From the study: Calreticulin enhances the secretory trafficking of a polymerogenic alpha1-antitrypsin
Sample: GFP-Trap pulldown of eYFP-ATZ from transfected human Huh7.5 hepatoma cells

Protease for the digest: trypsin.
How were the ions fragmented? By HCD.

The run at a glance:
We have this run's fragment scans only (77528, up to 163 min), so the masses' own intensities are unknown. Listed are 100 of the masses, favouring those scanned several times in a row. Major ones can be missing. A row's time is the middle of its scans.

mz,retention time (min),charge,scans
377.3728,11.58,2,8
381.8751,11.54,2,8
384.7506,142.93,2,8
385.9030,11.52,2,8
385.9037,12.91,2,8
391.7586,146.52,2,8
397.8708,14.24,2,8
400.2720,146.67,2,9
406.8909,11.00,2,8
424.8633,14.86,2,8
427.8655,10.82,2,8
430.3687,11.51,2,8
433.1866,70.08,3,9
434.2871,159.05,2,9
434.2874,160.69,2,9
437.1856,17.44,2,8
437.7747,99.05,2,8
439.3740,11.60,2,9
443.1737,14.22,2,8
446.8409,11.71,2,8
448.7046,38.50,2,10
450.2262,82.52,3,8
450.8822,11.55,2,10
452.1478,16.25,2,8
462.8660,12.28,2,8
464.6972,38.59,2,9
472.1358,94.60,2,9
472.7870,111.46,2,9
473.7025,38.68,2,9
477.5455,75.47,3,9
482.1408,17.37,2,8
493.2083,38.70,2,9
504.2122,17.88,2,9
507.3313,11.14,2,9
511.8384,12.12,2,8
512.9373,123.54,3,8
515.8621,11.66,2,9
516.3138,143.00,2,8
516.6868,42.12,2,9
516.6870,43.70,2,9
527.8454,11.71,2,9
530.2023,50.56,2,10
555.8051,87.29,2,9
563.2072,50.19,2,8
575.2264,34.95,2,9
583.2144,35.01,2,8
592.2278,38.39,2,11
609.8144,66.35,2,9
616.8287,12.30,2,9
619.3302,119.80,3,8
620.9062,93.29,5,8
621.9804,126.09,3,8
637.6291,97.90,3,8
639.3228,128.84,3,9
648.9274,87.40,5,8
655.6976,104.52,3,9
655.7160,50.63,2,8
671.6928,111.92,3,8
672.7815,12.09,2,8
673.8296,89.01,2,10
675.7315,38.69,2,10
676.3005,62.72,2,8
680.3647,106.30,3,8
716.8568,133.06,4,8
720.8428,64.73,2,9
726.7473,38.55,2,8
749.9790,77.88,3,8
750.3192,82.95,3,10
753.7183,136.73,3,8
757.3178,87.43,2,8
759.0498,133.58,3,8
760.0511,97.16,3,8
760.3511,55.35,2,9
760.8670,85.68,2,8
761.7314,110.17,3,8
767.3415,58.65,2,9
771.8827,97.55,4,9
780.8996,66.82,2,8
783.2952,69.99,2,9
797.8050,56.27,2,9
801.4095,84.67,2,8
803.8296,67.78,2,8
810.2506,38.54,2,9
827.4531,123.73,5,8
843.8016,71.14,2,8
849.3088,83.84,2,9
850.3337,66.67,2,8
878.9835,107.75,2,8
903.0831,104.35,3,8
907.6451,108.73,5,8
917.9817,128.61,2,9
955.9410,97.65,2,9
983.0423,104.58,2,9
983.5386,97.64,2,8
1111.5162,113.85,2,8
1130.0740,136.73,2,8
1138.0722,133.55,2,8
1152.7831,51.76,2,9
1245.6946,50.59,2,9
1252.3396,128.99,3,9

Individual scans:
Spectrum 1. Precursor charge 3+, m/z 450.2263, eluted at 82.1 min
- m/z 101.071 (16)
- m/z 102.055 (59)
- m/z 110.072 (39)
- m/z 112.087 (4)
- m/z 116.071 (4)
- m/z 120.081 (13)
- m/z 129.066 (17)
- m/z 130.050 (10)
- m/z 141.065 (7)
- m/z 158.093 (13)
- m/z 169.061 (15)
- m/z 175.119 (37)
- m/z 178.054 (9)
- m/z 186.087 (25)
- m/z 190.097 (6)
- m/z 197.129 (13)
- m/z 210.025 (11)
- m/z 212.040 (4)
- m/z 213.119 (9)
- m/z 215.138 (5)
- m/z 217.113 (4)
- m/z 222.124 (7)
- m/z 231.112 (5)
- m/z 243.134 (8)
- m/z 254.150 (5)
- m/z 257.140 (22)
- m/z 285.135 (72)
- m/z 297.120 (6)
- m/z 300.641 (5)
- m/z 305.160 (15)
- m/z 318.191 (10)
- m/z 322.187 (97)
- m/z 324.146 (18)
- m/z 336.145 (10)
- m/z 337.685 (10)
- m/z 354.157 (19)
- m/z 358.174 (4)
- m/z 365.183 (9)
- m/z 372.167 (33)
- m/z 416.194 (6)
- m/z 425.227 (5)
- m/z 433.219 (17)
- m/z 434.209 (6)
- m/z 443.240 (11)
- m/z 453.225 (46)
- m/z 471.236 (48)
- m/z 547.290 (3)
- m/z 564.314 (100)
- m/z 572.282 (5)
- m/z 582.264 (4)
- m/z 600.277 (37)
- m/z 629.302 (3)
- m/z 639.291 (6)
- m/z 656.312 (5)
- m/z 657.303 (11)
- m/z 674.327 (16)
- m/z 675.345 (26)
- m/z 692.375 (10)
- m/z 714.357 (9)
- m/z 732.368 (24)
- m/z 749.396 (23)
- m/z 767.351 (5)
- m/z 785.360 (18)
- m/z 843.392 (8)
Best match: HFSVEGQLEFR (secure, 99%)
From: Heat shock protein HSP 90-beta (HSP90AB1, P08238) (or a close relative)
Ion assignments: 175.119 [y1], 322.187 [y2], 564.314 [y4], 692.375 [y5], 749.396 [y6], 285.135 [b2], 372.167 [b3], 471.236 [b4], 600.277 [b5], 300.641 [b5(2+)], 657.303 [b6], 785.360 [b7], 158.093 [y1-NH3], 305.160 [y2-NH3], 433.219 [y3-H2O], 434.209 [y3-NH3], 217.113 [y3-H2O(2+)], 547.290 [y4-NH3], 675.345 [y5-NH3], 337.685 [y5-H2O(2+)], 732.368 [y6-NH3], 354.157 [b3-H2O], 453.225 [b4-H2O], 582.264 [b5-H2O], 639.291 [b6-H2O], 767.351 [b7-H2O], 257.140 [a2], 443.240 [a4], 572.282 [a5], 629.302 [a6], 186.087 [internal GQ], 215.138 [internal LE-CO], 243.134 [internal LE], 101.071 [imm(Q)], 102.055 [imm(E)], 110.072 [imm(H)], 112.087 [imm(R-NH3)], 120.081 [imm(F)]

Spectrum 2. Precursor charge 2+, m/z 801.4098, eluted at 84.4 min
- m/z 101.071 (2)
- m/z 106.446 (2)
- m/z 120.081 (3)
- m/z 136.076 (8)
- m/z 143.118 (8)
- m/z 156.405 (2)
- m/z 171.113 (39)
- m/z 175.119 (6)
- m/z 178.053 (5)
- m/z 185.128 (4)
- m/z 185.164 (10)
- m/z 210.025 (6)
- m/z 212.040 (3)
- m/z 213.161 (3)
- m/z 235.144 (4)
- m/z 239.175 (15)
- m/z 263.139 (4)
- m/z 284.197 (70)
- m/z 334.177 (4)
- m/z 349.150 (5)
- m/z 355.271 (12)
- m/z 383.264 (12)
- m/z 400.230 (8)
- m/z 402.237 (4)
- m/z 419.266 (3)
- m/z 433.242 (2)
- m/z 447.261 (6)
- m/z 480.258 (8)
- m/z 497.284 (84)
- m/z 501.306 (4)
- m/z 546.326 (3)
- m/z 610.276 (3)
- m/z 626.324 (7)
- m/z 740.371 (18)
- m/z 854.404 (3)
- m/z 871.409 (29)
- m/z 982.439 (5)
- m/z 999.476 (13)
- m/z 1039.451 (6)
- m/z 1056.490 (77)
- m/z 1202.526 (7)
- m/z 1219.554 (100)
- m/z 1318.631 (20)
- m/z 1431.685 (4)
Best match: VALVYGQMNEPPGAR (secure, 99%)
From: ATP synthase F(1) complex subunit beta, mitochondrial (ATP5F1B, P06576)
Ion assignments: 175.119 [y1], 400.230 [y4], 497.284 [y5], 626.324 [y6], 740.371 [y7], 871.409 [y8], 999.476 [y9], 1056.490 [y10], 1219.554 [y11], 610.276 [y11(2+)], 1318.631 [y12], 171.113 [b2], 284.197 [b3], 383.264 [b4], 546.326 [b5], 480.258 [y5-NH3], 982.439 [y9-NH3], 1202.526 [y11-NH3], 143.118 [a2], 355.271 [a4], 185.128 [internal AL], 185.164 [internal LV-CO], 213.161 [internal LV], 235.144 [internal VY-CO], 263.139 [internal VY], 349.150 [internal YGQ], 433.242 [internal LVYG], 447.261 [internal ALVY], 101.071 [imm(Q)], 136.076 [imm(Y)]

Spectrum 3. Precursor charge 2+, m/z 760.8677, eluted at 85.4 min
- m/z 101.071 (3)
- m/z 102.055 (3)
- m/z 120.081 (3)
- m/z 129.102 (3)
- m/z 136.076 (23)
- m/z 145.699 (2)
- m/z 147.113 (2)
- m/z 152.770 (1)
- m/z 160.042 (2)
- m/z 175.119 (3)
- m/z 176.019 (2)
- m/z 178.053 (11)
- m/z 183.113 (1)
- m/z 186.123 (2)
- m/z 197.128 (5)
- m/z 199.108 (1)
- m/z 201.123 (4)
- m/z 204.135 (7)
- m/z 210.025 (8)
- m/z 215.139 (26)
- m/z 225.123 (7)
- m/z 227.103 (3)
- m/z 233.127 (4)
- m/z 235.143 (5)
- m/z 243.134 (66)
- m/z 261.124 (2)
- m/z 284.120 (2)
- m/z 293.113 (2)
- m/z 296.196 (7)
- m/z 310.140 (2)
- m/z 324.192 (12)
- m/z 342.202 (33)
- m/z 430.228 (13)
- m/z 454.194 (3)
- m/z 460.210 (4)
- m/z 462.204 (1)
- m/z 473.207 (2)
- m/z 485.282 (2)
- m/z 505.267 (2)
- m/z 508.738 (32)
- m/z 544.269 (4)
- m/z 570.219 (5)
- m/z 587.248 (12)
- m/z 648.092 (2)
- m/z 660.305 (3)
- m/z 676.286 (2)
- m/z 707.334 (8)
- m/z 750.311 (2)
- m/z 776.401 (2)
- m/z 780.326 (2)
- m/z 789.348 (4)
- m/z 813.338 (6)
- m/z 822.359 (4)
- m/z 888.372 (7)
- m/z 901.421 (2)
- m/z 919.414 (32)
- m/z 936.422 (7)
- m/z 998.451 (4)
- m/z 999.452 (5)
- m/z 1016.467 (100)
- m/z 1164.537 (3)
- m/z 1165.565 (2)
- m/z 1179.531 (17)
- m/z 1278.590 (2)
Best match: ELVYPPDYNPEGK (secure, 99%)
From: X-ray repair cross-complementing protein 6 (XRCC6, P12956)
Ion assignments: 147.113 [y1], 204.135 [y2], 430.228 [y4], 544.269 [y5], 707.334 [y6], 822.359 [y7], 919.414 [y8], 460.210 [y8(2+)], 1016.467 [y9], 508.738 [y9(2+)], 1179.531 [y10], 1278.590 [y11], 243.134 [b2], 342.202 [b3], 505.267 [b4], 129.102 [y1-H2O], 186.123 [y2-H2O], 998.451 [y9-H2O], 999.452 [y9-NH3], 225.123 [b2-H2O], 324.192 [b3-H2O], 102.055 [a1], 215.139 [a2], 199.108 [internal PE-CO], 227.103 [internal PE], 233.127 [internal YP-CO], 261.124 [internal YP], 310.140 [internal PPD], 587.248 [internal PPDYN], 136.076 [imm(Y)]

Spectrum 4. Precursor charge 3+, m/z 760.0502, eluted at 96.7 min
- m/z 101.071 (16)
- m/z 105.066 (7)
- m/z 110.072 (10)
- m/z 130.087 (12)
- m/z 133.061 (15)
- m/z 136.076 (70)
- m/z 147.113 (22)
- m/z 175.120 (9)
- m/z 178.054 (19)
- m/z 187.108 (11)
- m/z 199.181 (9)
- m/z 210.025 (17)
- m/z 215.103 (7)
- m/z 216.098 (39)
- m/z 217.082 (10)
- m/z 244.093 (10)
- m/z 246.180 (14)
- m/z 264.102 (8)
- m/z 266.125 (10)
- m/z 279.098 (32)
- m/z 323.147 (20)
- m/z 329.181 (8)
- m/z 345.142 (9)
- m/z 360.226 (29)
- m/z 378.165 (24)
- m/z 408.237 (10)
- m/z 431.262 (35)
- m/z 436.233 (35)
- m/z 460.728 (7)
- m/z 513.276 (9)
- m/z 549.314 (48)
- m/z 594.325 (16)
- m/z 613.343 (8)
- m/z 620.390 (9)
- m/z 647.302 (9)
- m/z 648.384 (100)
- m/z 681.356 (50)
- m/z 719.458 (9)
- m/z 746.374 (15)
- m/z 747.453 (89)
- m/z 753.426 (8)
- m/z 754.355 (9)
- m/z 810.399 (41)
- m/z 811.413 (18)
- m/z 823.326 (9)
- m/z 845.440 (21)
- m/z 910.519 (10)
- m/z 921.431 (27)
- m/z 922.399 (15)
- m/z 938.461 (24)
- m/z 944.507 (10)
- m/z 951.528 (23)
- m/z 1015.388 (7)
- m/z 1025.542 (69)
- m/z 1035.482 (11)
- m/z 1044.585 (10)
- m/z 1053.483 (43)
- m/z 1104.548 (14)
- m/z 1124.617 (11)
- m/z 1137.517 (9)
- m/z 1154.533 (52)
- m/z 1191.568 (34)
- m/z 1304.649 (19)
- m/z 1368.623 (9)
Best match: GAHGIIVVYDVTDQESYANVK (secure, 99%)
From: Ras-related protein Rab-1B (RAB1B, Q9H0U4)
Ion assignments: 147.113 [y1], 246.180 [y2], 360.226 [y3], 431.262 [y4], 594.325 [y5], 681.356 [y6], 810.399 [y7], 938.461 [y8], 1053.483 [y9], 1154.533 [y10], 1368.623 [y12], 266.125 [b3], 323.147 [b4], 436.233 [b5], 549.314 [b6], 648.384 [b7], 747.453 [b8], 910.519 [b9], 1025.542 [b10], 513.276 [b10(2+)], 1124.617 [b11], 130.087 [y1-NH3], 921.431 [y8-NH3], 460.728 [y8-H2O(2+)], 1035.482 [y9-H2O], 1137.517 [y10-NH3], 101.071 [a2], 408.237 [a5], 620.390 [a7], 719.458 [a8], 187.108 [internal DV-CO], 215.103 [internal DV], 216.098 [internal DQ-CO], 217.082 [internal TD], 244.093 [internal DQ], 279.098 [internal YD], 345.142 [internal TDQ], 378.165 [internal VYD], 110.072 [imm(H)], 136.076 [imm(Y)]

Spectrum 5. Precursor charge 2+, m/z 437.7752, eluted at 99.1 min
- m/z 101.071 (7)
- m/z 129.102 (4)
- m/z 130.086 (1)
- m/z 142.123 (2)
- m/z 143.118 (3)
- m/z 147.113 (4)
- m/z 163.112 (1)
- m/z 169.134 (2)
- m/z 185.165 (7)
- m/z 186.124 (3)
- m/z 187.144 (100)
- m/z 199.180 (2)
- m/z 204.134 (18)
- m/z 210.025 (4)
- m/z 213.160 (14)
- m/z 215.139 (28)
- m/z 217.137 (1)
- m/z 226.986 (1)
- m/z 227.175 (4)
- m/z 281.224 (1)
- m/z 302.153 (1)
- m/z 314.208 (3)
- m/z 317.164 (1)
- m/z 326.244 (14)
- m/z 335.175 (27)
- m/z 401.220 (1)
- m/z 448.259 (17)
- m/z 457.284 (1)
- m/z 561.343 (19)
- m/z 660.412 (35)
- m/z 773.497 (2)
Best match: TLVLLMGK (secure, 99%)
From: Profilin-1 (PFN1, P07737)
Ion assignments: 147.113 [y1], 204.134 [y2], 335.175 [y3], 448.259 [y4], 561.343 [y5], 660.412 [y6], 773.497 [y7], 215.139 [b2], 314.208 [b3], 129.102 [y1-H2O], 130.086 [y1-NH3], 186.124 [y2-H2O], 317.164 [y3-H2O], 187.144 [a2], 185.165 [internal LV-CO], 199.180 [internal LL-CO], 213.160 [internal LV], 227.175 [internal LL], 302.153 [internal LMG], 326.244 [internal LVL], 457.284 [internal VLLM]

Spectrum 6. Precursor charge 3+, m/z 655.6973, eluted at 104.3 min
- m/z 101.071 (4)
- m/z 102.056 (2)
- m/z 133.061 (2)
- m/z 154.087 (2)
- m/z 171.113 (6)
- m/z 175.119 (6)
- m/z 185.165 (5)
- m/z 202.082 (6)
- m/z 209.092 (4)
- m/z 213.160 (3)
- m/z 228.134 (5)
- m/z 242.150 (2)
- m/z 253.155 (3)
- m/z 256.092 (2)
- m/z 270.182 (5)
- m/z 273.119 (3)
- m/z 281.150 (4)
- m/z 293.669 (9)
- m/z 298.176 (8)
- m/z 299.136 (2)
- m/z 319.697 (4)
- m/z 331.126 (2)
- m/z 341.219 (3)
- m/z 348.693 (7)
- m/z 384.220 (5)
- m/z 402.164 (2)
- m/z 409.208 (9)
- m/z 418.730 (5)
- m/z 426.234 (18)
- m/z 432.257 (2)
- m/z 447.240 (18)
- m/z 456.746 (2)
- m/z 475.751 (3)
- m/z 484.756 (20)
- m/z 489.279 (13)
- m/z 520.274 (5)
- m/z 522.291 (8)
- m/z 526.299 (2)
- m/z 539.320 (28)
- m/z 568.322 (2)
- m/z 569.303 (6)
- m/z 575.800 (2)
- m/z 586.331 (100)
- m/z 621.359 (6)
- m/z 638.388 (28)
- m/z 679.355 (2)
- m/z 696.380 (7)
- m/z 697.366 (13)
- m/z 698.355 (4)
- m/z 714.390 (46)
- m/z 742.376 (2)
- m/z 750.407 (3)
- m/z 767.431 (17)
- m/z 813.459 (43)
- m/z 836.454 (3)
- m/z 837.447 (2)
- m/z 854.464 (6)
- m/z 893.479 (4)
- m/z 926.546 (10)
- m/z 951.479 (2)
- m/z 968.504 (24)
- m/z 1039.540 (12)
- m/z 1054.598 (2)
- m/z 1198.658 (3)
Best match: SNRVVRTLQNTPSLHSR (probable, 90%)
From: Peroxisomal membrane protein PEX16 (PEX16, Q9Y5Y5)
Ion assignments: 175.119 [y1], 696.380 [y6], 348.693 [y6(2+)], 1039.540 [y9], 520.274 [y9(2+)], 202.082 [b2], 813.459 [b7], 926.546 [b8], 1054.598 [b9], 679.355 [y6-NH3], 447.240 [y8-H2O(2+)], 298.176 [internal PSL], 101.071 [imm(Q)]

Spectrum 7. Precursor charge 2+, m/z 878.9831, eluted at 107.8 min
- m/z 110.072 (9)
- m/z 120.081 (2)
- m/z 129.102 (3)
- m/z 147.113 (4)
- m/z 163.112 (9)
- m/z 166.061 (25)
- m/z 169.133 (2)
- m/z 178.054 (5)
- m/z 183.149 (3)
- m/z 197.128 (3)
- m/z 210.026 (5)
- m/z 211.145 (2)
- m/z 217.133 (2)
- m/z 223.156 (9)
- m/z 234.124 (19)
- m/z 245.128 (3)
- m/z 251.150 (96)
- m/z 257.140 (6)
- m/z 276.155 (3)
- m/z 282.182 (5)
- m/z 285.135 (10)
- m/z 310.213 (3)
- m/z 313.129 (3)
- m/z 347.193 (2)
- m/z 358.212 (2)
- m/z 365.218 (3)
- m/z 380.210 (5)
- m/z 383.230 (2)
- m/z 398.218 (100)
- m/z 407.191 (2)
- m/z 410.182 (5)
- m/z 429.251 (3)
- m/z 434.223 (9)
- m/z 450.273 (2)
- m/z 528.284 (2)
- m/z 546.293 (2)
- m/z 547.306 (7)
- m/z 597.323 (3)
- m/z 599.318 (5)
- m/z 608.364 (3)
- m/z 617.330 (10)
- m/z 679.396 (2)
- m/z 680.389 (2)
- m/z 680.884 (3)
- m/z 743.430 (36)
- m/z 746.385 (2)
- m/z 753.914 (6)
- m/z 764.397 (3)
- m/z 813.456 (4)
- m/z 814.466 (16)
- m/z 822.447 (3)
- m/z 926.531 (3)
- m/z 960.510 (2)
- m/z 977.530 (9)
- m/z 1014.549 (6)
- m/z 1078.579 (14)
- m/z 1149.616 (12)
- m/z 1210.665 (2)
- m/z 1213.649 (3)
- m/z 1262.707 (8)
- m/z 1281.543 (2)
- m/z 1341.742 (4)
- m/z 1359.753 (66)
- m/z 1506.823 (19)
Best match: IHFPLATYAPVISAEK (secure, 99%)
From: Tubulin alpha-1B chain (TUBA1B, P68363) (or a close relative)
Ion assignments: 147.113 [y1], 276.155 [y2], 347.193 [y3], 434.223 [y4], 547.306 [y5], 743.430 [y7], 814.466 [y8], 977.530 [y9], 1078.579 [y10], 1149.616 [y11], 1262.707 [y12], 1359.753 [y13], 680.389 [y13(2+)], 1506.823 [y14], 753.914 [y14(2+)], 822.447 [y15(2+)], 251.150 [b2], 398.218 [b3], 608.364 [b5], 679.396 [b6], 1014.549 [b9], 1210.665 [b11], 129.102 [y1-H2O], 960.510 [y9-NH3], 1341.742 [y13-H2O], 380.210 [b3-H2O], 223.156 [a2], 169.133 [internal PV-CO], 183.149 [internal PL-CO], 197.128 [internal PV], 211.145 [internal PL], 217.133 [internal FP-CO], 245.128 [internal FP], 257.140 [internal HF-CO], 282.182 [internal PLA], 285.135 [internal HF], 310.213 [internal PVI], 358.212 [internal FPL], 383.230 [internal PLAT], 407.191 [internal ATYA], 429.251 [internal FPLA], 546.293 [internal PLATY], 597.323 [internal PVISAE], 617.330 [internal PLATYA], 110.072 [imm(H)], 120.081 [imm(F)]

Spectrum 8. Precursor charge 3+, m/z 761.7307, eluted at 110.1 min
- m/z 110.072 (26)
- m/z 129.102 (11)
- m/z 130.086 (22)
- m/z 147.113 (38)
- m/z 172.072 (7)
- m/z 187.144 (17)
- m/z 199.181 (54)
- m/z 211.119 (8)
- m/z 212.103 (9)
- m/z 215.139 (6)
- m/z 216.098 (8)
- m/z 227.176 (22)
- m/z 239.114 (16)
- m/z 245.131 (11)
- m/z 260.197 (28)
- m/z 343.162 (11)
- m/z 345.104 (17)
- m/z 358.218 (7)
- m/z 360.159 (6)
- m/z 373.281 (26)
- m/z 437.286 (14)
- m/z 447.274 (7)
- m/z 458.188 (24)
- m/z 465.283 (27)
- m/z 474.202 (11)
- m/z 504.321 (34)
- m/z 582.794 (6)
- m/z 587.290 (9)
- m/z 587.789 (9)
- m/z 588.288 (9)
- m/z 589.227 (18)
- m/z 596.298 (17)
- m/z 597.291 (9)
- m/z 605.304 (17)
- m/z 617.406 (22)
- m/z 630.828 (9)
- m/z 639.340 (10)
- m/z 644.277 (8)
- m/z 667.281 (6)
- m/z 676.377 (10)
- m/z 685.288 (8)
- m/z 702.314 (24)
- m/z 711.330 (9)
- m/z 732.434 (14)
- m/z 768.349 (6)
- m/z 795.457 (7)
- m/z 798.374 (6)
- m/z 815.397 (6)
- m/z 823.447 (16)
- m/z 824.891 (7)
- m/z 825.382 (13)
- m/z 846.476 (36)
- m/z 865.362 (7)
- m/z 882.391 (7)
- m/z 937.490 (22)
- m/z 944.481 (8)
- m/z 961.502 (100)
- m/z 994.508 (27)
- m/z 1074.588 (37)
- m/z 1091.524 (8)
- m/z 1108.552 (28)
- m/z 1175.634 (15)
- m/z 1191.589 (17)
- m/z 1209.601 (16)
Best match: IITHPNFNGNTLDNDIMLIK (secure, 99%)
From: Trypsin (P00761, Sus scrofa), a common contaminant
Ion assignments: 147.113 [y1], 260.197 [y2], 373.281 [y3], 187.144 [y3(2+)], 504.321 [y4], 617.406 [y5], 732.434 [y6], 846.476 [y7], 961.502 [y8], 1074.588 [y9], 1175.634 [y10], 227.176 [b2], 465.283 [b4], 676.377 [b6], 823.447 [b7], 937.490 [b8], 994.508 [b9], 1108.552 [b10], 1209.601 [b11], 605.304 [b11(2+)], 129.102 [y1-H2O], 130.086 [y1-NH3], 944.481 [y8-NH3], 447.274 [b4-H2O], 1091.524 [b10-NH3], 1191.589 [b11-H2O], 596.298 [b11-H2O(2+)], 824.891 [b15-H2O(2+)], 825.382 [b15-NH3(2+)], 199.181 [a2], 437.286 [a4], 795.457 [a7], 172.072 [internal NG], 211.119 [internal TH-CO], 212.103 [internal PN], 215.139 [internal IT], 216.098 [internal NT], 239.114 [internal TH], 245.131 [internal IM], 343.162 [internal LDN], 345.104 [internal DND], 358.218 [internal IML], 360.159 [internal DIM], 458.188 [internal LDND], 474.202 [internal NDIM], 644.277 [internal PNFNGN], 110.072 [imm(H)]

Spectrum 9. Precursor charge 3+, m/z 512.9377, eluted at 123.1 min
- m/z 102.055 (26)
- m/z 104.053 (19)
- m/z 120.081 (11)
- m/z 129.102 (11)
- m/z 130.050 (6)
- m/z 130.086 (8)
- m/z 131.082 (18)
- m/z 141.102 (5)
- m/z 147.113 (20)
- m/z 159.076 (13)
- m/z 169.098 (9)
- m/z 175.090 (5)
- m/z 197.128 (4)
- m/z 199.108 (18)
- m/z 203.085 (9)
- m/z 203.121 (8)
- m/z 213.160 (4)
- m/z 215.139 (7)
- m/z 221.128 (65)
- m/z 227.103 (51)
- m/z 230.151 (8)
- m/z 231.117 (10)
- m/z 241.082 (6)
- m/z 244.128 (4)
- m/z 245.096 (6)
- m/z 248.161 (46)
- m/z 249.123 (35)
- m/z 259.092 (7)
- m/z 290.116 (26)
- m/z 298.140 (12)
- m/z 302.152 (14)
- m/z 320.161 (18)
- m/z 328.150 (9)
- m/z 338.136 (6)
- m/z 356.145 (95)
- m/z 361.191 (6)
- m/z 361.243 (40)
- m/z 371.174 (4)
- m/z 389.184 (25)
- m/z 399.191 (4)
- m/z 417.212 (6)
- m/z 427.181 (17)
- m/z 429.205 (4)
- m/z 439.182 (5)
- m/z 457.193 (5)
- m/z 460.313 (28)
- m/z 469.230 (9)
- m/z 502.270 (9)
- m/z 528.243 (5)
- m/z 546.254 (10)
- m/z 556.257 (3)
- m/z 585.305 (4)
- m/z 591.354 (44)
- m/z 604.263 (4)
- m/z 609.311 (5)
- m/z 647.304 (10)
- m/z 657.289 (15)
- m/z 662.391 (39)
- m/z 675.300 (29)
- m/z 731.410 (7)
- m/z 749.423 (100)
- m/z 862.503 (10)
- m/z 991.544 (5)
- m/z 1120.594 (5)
Best match: TFAPEEISAMVLTK (secure, 99%)
From: Endoplasmic reticulum chaperone BiP (HSPA5, P11021)
Ion assignments: 147.113 [y1], 248.161 [y2], 361.243 [y3], 460.313 [y4], 591.354 [y5], 662.391 [y6], 749.423 [y7], 862.503 [y8], 991.544 [y9], 1120.594 [y10], 249.123 [b2], 320.161 [b3], 417.212 [b4], 546.254 [b5], 675.300 [b6], 129.102 [y1-H2O], 130.086 [y1-NH3], 230.151 [y2-H2O], 731.410 [y7-H2O], 302.152 [b3-H2O], 528.243 [b5-H2O], 657.289 [b6-H2O], 221.128 [a2], 647.304 [a6], 131.082 [internal SA-CO], 141.102 [internal AP-CO], 159.076 [internal SA], 169.098 [internal AP], 175.090 [internal AM-CO], 197.128 [internal LT-H2O], 199.108 [internal PE-CO], 203.085 [internal AM], 203.121 [internal MV-CO], 213.160 [internal VL], 215.139 [internal LT], 227.103 [internal PE], 231.117 [internal MV], 241.082 [internal EE-H2O], 259.092 [internal EE], 290.116 [internal SAM], 298.140 [internal APE], 338.136 [internal PEE-H2O], 356.145 [internal PEE], 389.184 [internal SAMV], 427.181 [internal APEE], 469.230 [internal PEEI], 102.055 [imm(E)], 104.053 [imm(M)], 120.081 [imm(F)]

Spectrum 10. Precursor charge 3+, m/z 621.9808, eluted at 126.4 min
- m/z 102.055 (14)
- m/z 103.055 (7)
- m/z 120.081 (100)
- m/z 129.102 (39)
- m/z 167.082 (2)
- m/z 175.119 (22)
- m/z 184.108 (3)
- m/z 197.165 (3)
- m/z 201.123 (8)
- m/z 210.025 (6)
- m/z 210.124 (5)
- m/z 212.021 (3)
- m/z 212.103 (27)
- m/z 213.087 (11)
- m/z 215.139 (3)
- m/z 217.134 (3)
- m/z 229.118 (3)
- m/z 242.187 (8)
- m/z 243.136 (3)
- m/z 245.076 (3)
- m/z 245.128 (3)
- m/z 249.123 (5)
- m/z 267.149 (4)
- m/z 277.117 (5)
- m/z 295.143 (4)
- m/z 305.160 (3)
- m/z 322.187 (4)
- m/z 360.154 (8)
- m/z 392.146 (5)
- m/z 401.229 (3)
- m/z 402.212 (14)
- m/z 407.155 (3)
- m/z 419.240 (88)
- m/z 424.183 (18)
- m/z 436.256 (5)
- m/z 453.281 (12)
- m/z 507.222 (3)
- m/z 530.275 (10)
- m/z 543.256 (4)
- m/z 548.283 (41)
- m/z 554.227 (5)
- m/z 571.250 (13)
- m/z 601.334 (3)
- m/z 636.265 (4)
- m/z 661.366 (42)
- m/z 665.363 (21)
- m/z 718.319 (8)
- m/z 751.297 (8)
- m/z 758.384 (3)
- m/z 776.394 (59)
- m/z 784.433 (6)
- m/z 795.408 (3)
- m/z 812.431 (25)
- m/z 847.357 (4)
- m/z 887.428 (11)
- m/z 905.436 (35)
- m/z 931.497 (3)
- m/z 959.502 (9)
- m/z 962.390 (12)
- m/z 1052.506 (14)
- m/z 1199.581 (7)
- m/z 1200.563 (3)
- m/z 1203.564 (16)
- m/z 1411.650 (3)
Best match: KIPNPDFFEDLEPFR (secure, 99%)
From: Calnexin (CANX, P27824)
Ion assignments: 175.119 [y1], 322.187 [y2], 419.240 [y3], 210.124 [y3(2+)], 548.283 [y4], 661.366 [y5], 776.394 [y6], 905.436 [y7], 1052.506 [y8], 1199.581 [y9], 1411.650 [y11], 242.187 [b2], 453.281 [b4], 665.363 [b6], 812.431 [b7], 959.502 [b8], 1203.564 [b10], 305.160 [y2-NH3], 401.229 [y3-H2O], 402.212 [y3-NH3], 530.275 [y4-H2O], 758.384 [y6-H2O], 887.428 [y7-H2O], 436.256 [b4-NH3], 795.408 [b7-NH3], 784.433 [a7], 184.108 [internal PN-CO], 201.123 [internal DL-CO], 212.103 [internal PN], 213.087 [internal PD], 215.139 [internal LE-CO], 217.134 [internal PF-CO], 229.118 [internal DL], 243.136 [internal LE], 245.076 [internal ED], 245.128 [internal PF], 249.123 [internal FE-CO], 267.149 [internal FF-CO], 277.117 [internal FE], 295.143 [internal FF], 360.154 [internal PDF], 392.146 [internal FED], 424.183 [internal PNPD], 507.222 [internal PDFF], 571.250 [internal PNPDF], 636.265 [internal PDFFE], 718.319 [internal PNPDFF], 751.297 [internal PDFFED], 102.055 [imm(E)], 120.081 [imm(F)]

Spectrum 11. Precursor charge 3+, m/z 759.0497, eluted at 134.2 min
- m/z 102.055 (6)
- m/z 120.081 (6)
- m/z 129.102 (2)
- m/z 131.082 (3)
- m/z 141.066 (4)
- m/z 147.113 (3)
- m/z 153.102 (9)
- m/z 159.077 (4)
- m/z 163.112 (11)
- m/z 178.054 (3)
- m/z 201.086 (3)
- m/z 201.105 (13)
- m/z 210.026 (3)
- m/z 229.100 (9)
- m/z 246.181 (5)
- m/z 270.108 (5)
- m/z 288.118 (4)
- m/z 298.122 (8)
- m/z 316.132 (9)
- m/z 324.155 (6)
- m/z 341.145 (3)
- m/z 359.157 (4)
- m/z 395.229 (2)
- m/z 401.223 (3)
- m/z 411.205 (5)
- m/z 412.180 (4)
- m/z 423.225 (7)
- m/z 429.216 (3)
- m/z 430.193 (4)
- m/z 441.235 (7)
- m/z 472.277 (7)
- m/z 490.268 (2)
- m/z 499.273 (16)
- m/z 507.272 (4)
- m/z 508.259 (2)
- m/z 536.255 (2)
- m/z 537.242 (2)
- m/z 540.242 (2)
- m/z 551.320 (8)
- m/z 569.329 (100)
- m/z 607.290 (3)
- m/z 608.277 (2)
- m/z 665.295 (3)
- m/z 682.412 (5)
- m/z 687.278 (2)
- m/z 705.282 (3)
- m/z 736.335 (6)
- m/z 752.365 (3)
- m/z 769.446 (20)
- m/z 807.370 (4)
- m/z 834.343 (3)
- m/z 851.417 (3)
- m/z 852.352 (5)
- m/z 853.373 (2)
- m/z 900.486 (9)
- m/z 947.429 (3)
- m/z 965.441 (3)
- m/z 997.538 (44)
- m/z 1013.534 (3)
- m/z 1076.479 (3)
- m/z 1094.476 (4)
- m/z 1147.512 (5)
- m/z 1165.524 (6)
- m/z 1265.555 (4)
Best match: GTEAAGAM[+15.9949]FLEAIPMSIPPEVK (secure, 99%)
From: Alpha-1-antitrypsin (SERPINA1, P01009)
Ion assignments: 147.113 [y1], 246.181 [y2], 472.277 [y4], 569.329 [y5], 682.412 [y6], 769.446 [y7], 900.486 [y8], 997.538 [y9], 499.273 [y9(2+)], 159.077 [b2], 288.118 [b3], 359.157 [b4], 430.193 [b5], 705.282 [b8], 852.352 [b9], 965.441 [b10], 1094.476 [b11], 1165.524 [b12], 129.102 [y1-H2O], 551.320 [y5-H2O], 490.268 [y9-H2O(2+)], 141.066 [b2-H2O], 270.108 [b3-H2O], 341.145 [b4-H2O], 412.180 [b5-H2O], 540.242 [b7-H2O], 687.278 [b8-H2O], 834.343 [b9-H2O], 947.429 [b10-H2O], 1076.479 [b11-H2O], 1147.512 [b12-H2O], 131.082 [a2], 201.086 [internal EA], 201.105 [internal PM-CO], 229.100 [internal PM], 298.122 [internal PMS-H2O], 316.132 [internal PMS], 324.155 [internal PPE], 395.229 [internal SIPP], 423.225 [internal PPEV], 429.216 [internal IPMS], 537.242 [internal M[+15.9949]FLE], 102.055 [imm(E)], 120.081 [imm(F)]

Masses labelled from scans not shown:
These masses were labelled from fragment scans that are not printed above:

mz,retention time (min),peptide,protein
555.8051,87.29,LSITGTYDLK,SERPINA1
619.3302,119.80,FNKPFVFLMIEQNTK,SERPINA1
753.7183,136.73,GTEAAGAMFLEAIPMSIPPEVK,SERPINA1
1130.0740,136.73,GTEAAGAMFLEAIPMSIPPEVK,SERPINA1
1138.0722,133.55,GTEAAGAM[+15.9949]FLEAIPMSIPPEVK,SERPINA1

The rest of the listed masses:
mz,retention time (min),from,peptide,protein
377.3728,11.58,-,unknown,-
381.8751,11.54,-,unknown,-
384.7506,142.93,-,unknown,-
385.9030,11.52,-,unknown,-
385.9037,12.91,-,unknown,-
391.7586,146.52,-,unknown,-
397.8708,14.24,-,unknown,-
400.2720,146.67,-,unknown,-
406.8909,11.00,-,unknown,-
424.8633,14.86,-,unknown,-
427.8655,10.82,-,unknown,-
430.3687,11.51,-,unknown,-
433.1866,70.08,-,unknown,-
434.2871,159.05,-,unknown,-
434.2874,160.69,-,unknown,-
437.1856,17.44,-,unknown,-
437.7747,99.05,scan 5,TLVLLMGK,PFN1
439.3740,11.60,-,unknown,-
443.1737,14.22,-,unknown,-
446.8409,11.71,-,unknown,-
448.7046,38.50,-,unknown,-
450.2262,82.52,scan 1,HFSVEGQLEFR,HSP90AB1 (or a close relative)
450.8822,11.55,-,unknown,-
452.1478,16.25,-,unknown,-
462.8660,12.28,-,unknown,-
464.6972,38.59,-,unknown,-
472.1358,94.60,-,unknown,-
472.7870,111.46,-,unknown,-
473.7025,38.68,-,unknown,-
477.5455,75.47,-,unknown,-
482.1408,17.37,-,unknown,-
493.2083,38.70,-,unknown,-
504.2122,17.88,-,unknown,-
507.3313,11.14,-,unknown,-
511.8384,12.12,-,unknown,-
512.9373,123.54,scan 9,TFAPEEISAMVLTK,HSPA5
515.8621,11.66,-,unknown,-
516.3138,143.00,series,"likely a PEG-type polymer or detergent, in a series with steps of C2H4O",-
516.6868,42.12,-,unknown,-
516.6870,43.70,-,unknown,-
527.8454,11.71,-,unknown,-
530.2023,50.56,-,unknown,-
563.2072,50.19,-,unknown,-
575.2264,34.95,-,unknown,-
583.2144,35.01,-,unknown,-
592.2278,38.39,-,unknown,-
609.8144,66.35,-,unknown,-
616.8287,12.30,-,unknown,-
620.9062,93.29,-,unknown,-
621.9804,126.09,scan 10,KIPNPDFFEDLEPFR,CANX
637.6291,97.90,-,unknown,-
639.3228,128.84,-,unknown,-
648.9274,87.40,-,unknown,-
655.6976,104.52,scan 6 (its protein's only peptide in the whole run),SNRVVRTLQNTPSLHSR,PEX16 (rests on one peptide)
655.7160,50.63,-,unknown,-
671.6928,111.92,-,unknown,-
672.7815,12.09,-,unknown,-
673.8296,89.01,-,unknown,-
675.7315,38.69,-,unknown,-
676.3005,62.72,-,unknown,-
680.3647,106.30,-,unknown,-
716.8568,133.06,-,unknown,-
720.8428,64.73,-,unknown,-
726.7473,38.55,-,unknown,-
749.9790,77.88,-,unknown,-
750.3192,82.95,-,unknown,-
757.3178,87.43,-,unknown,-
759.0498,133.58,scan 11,GTEAAGAM[+15.9949]FLEAIPMSIPPEVK,SERPINA1
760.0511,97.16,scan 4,GAHGIIVVYDVTDQESYANVK,RAB1B
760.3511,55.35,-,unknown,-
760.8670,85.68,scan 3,ELVYPPDYNPEGK,XRCC6
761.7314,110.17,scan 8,IITHPNFNGNTLDNDIMLIK,"Trypsin (P00761) of Sus scrofa, a contaminant"
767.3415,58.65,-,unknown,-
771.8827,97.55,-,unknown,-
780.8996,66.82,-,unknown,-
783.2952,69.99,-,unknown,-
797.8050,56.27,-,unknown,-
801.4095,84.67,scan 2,VALVYGQMNEPPGAR,ATP5F1B
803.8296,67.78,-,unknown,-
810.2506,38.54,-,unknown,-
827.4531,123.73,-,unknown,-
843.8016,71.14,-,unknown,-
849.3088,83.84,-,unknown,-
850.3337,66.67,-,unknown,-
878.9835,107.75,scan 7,IHFPLATYAPVISAEK,TUBA1B (or a close relative)
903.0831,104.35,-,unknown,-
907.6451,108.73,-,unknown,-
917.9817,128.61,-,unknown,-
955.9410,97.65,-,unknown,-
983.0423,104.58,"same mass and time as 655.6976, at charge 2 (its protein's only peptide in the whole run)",SNRVVRTLQNTPSLHSR,PEX16 (rests on one peptide)
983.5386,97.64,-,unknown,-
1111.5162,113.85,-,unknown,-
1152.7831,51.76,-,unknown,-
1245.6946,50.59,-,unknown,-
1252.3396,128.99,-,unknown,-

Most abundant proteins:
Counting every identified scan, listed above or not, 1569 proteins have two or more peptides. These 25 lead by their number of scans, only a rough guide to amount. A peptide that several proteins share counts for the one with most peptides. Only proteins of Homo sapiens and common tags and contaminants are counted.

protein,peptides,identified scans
"Alpha-1-antitrypsin (SERPINA1, P01009)",77,608
"Endoplasmic reticulum chaperone BiP (HSPA5, P11021)",58,302
"Fatty acid synthase (FASN, P49327)",101,238
"Trypsin (P00761, Sus scrofa), a common contaminant",35,220
"Cytoplasmic dynein 1 heavy chain 1 (DYNC1H1, Q14204)",125,197
"Heat shock protein HSP 90-beta (HSP90AB1, P08238)",50,185
"Keratin, type II cytoskeletal 1 (KRT1, P04264), a common contaminant",56,165
"Tubulin beta chain (TUBB, P07437)",31,165
"Pyruvate kinase PKM (PKM, P14618)",44,164
"Elongation factor 1-alpha 1 (EEF1A1, P68104) (or a close relative)",33,164
"Keratin, type I cytoskeletal 9 (KRT9, P35527), a common contaminant",49,143
"60 kDa heat shock protein, mitochondrial (HSPD1, P10809)",43,139
"Elongation factor 2 (EEF2, P13639)",49,138
"Tubulin alpha-1B chain (TUBA1B, P68363) (or a close relative)",30,135
"Green fluorescent protein (GFP, P42212, Aequorea victoria)",18,124
"Talin-1 (TLN1, Q9Y490)",72,114
"Heat shock cognate 71 kDa protein (HSPA8, P11142)",35,112
"Actin, cytoplasmic 2 (ACTG1, P63261)",24,99
"Isocitrate dehydrogenase [NADP] cytoplasmic (IDH1, O75874)",27,97
"X-ray repair cross-complementing protein 6 (XRCC6, P12956)",35,95
"Glyceraldehyde-3-phosphate dehydrogenase (GAPDH, P04406)",22,93
"Endoplasmin (HSP90B1, P14625)",38,92
"ATP-citrate synthase (ACLY, P53396)",41,87
"Keratin, type I cytoskeletal 10 (KRT10, P13645), a common contaminant",37,87
"Pyruvate carboxylase, mitochondrial (PC, P11498)",40,84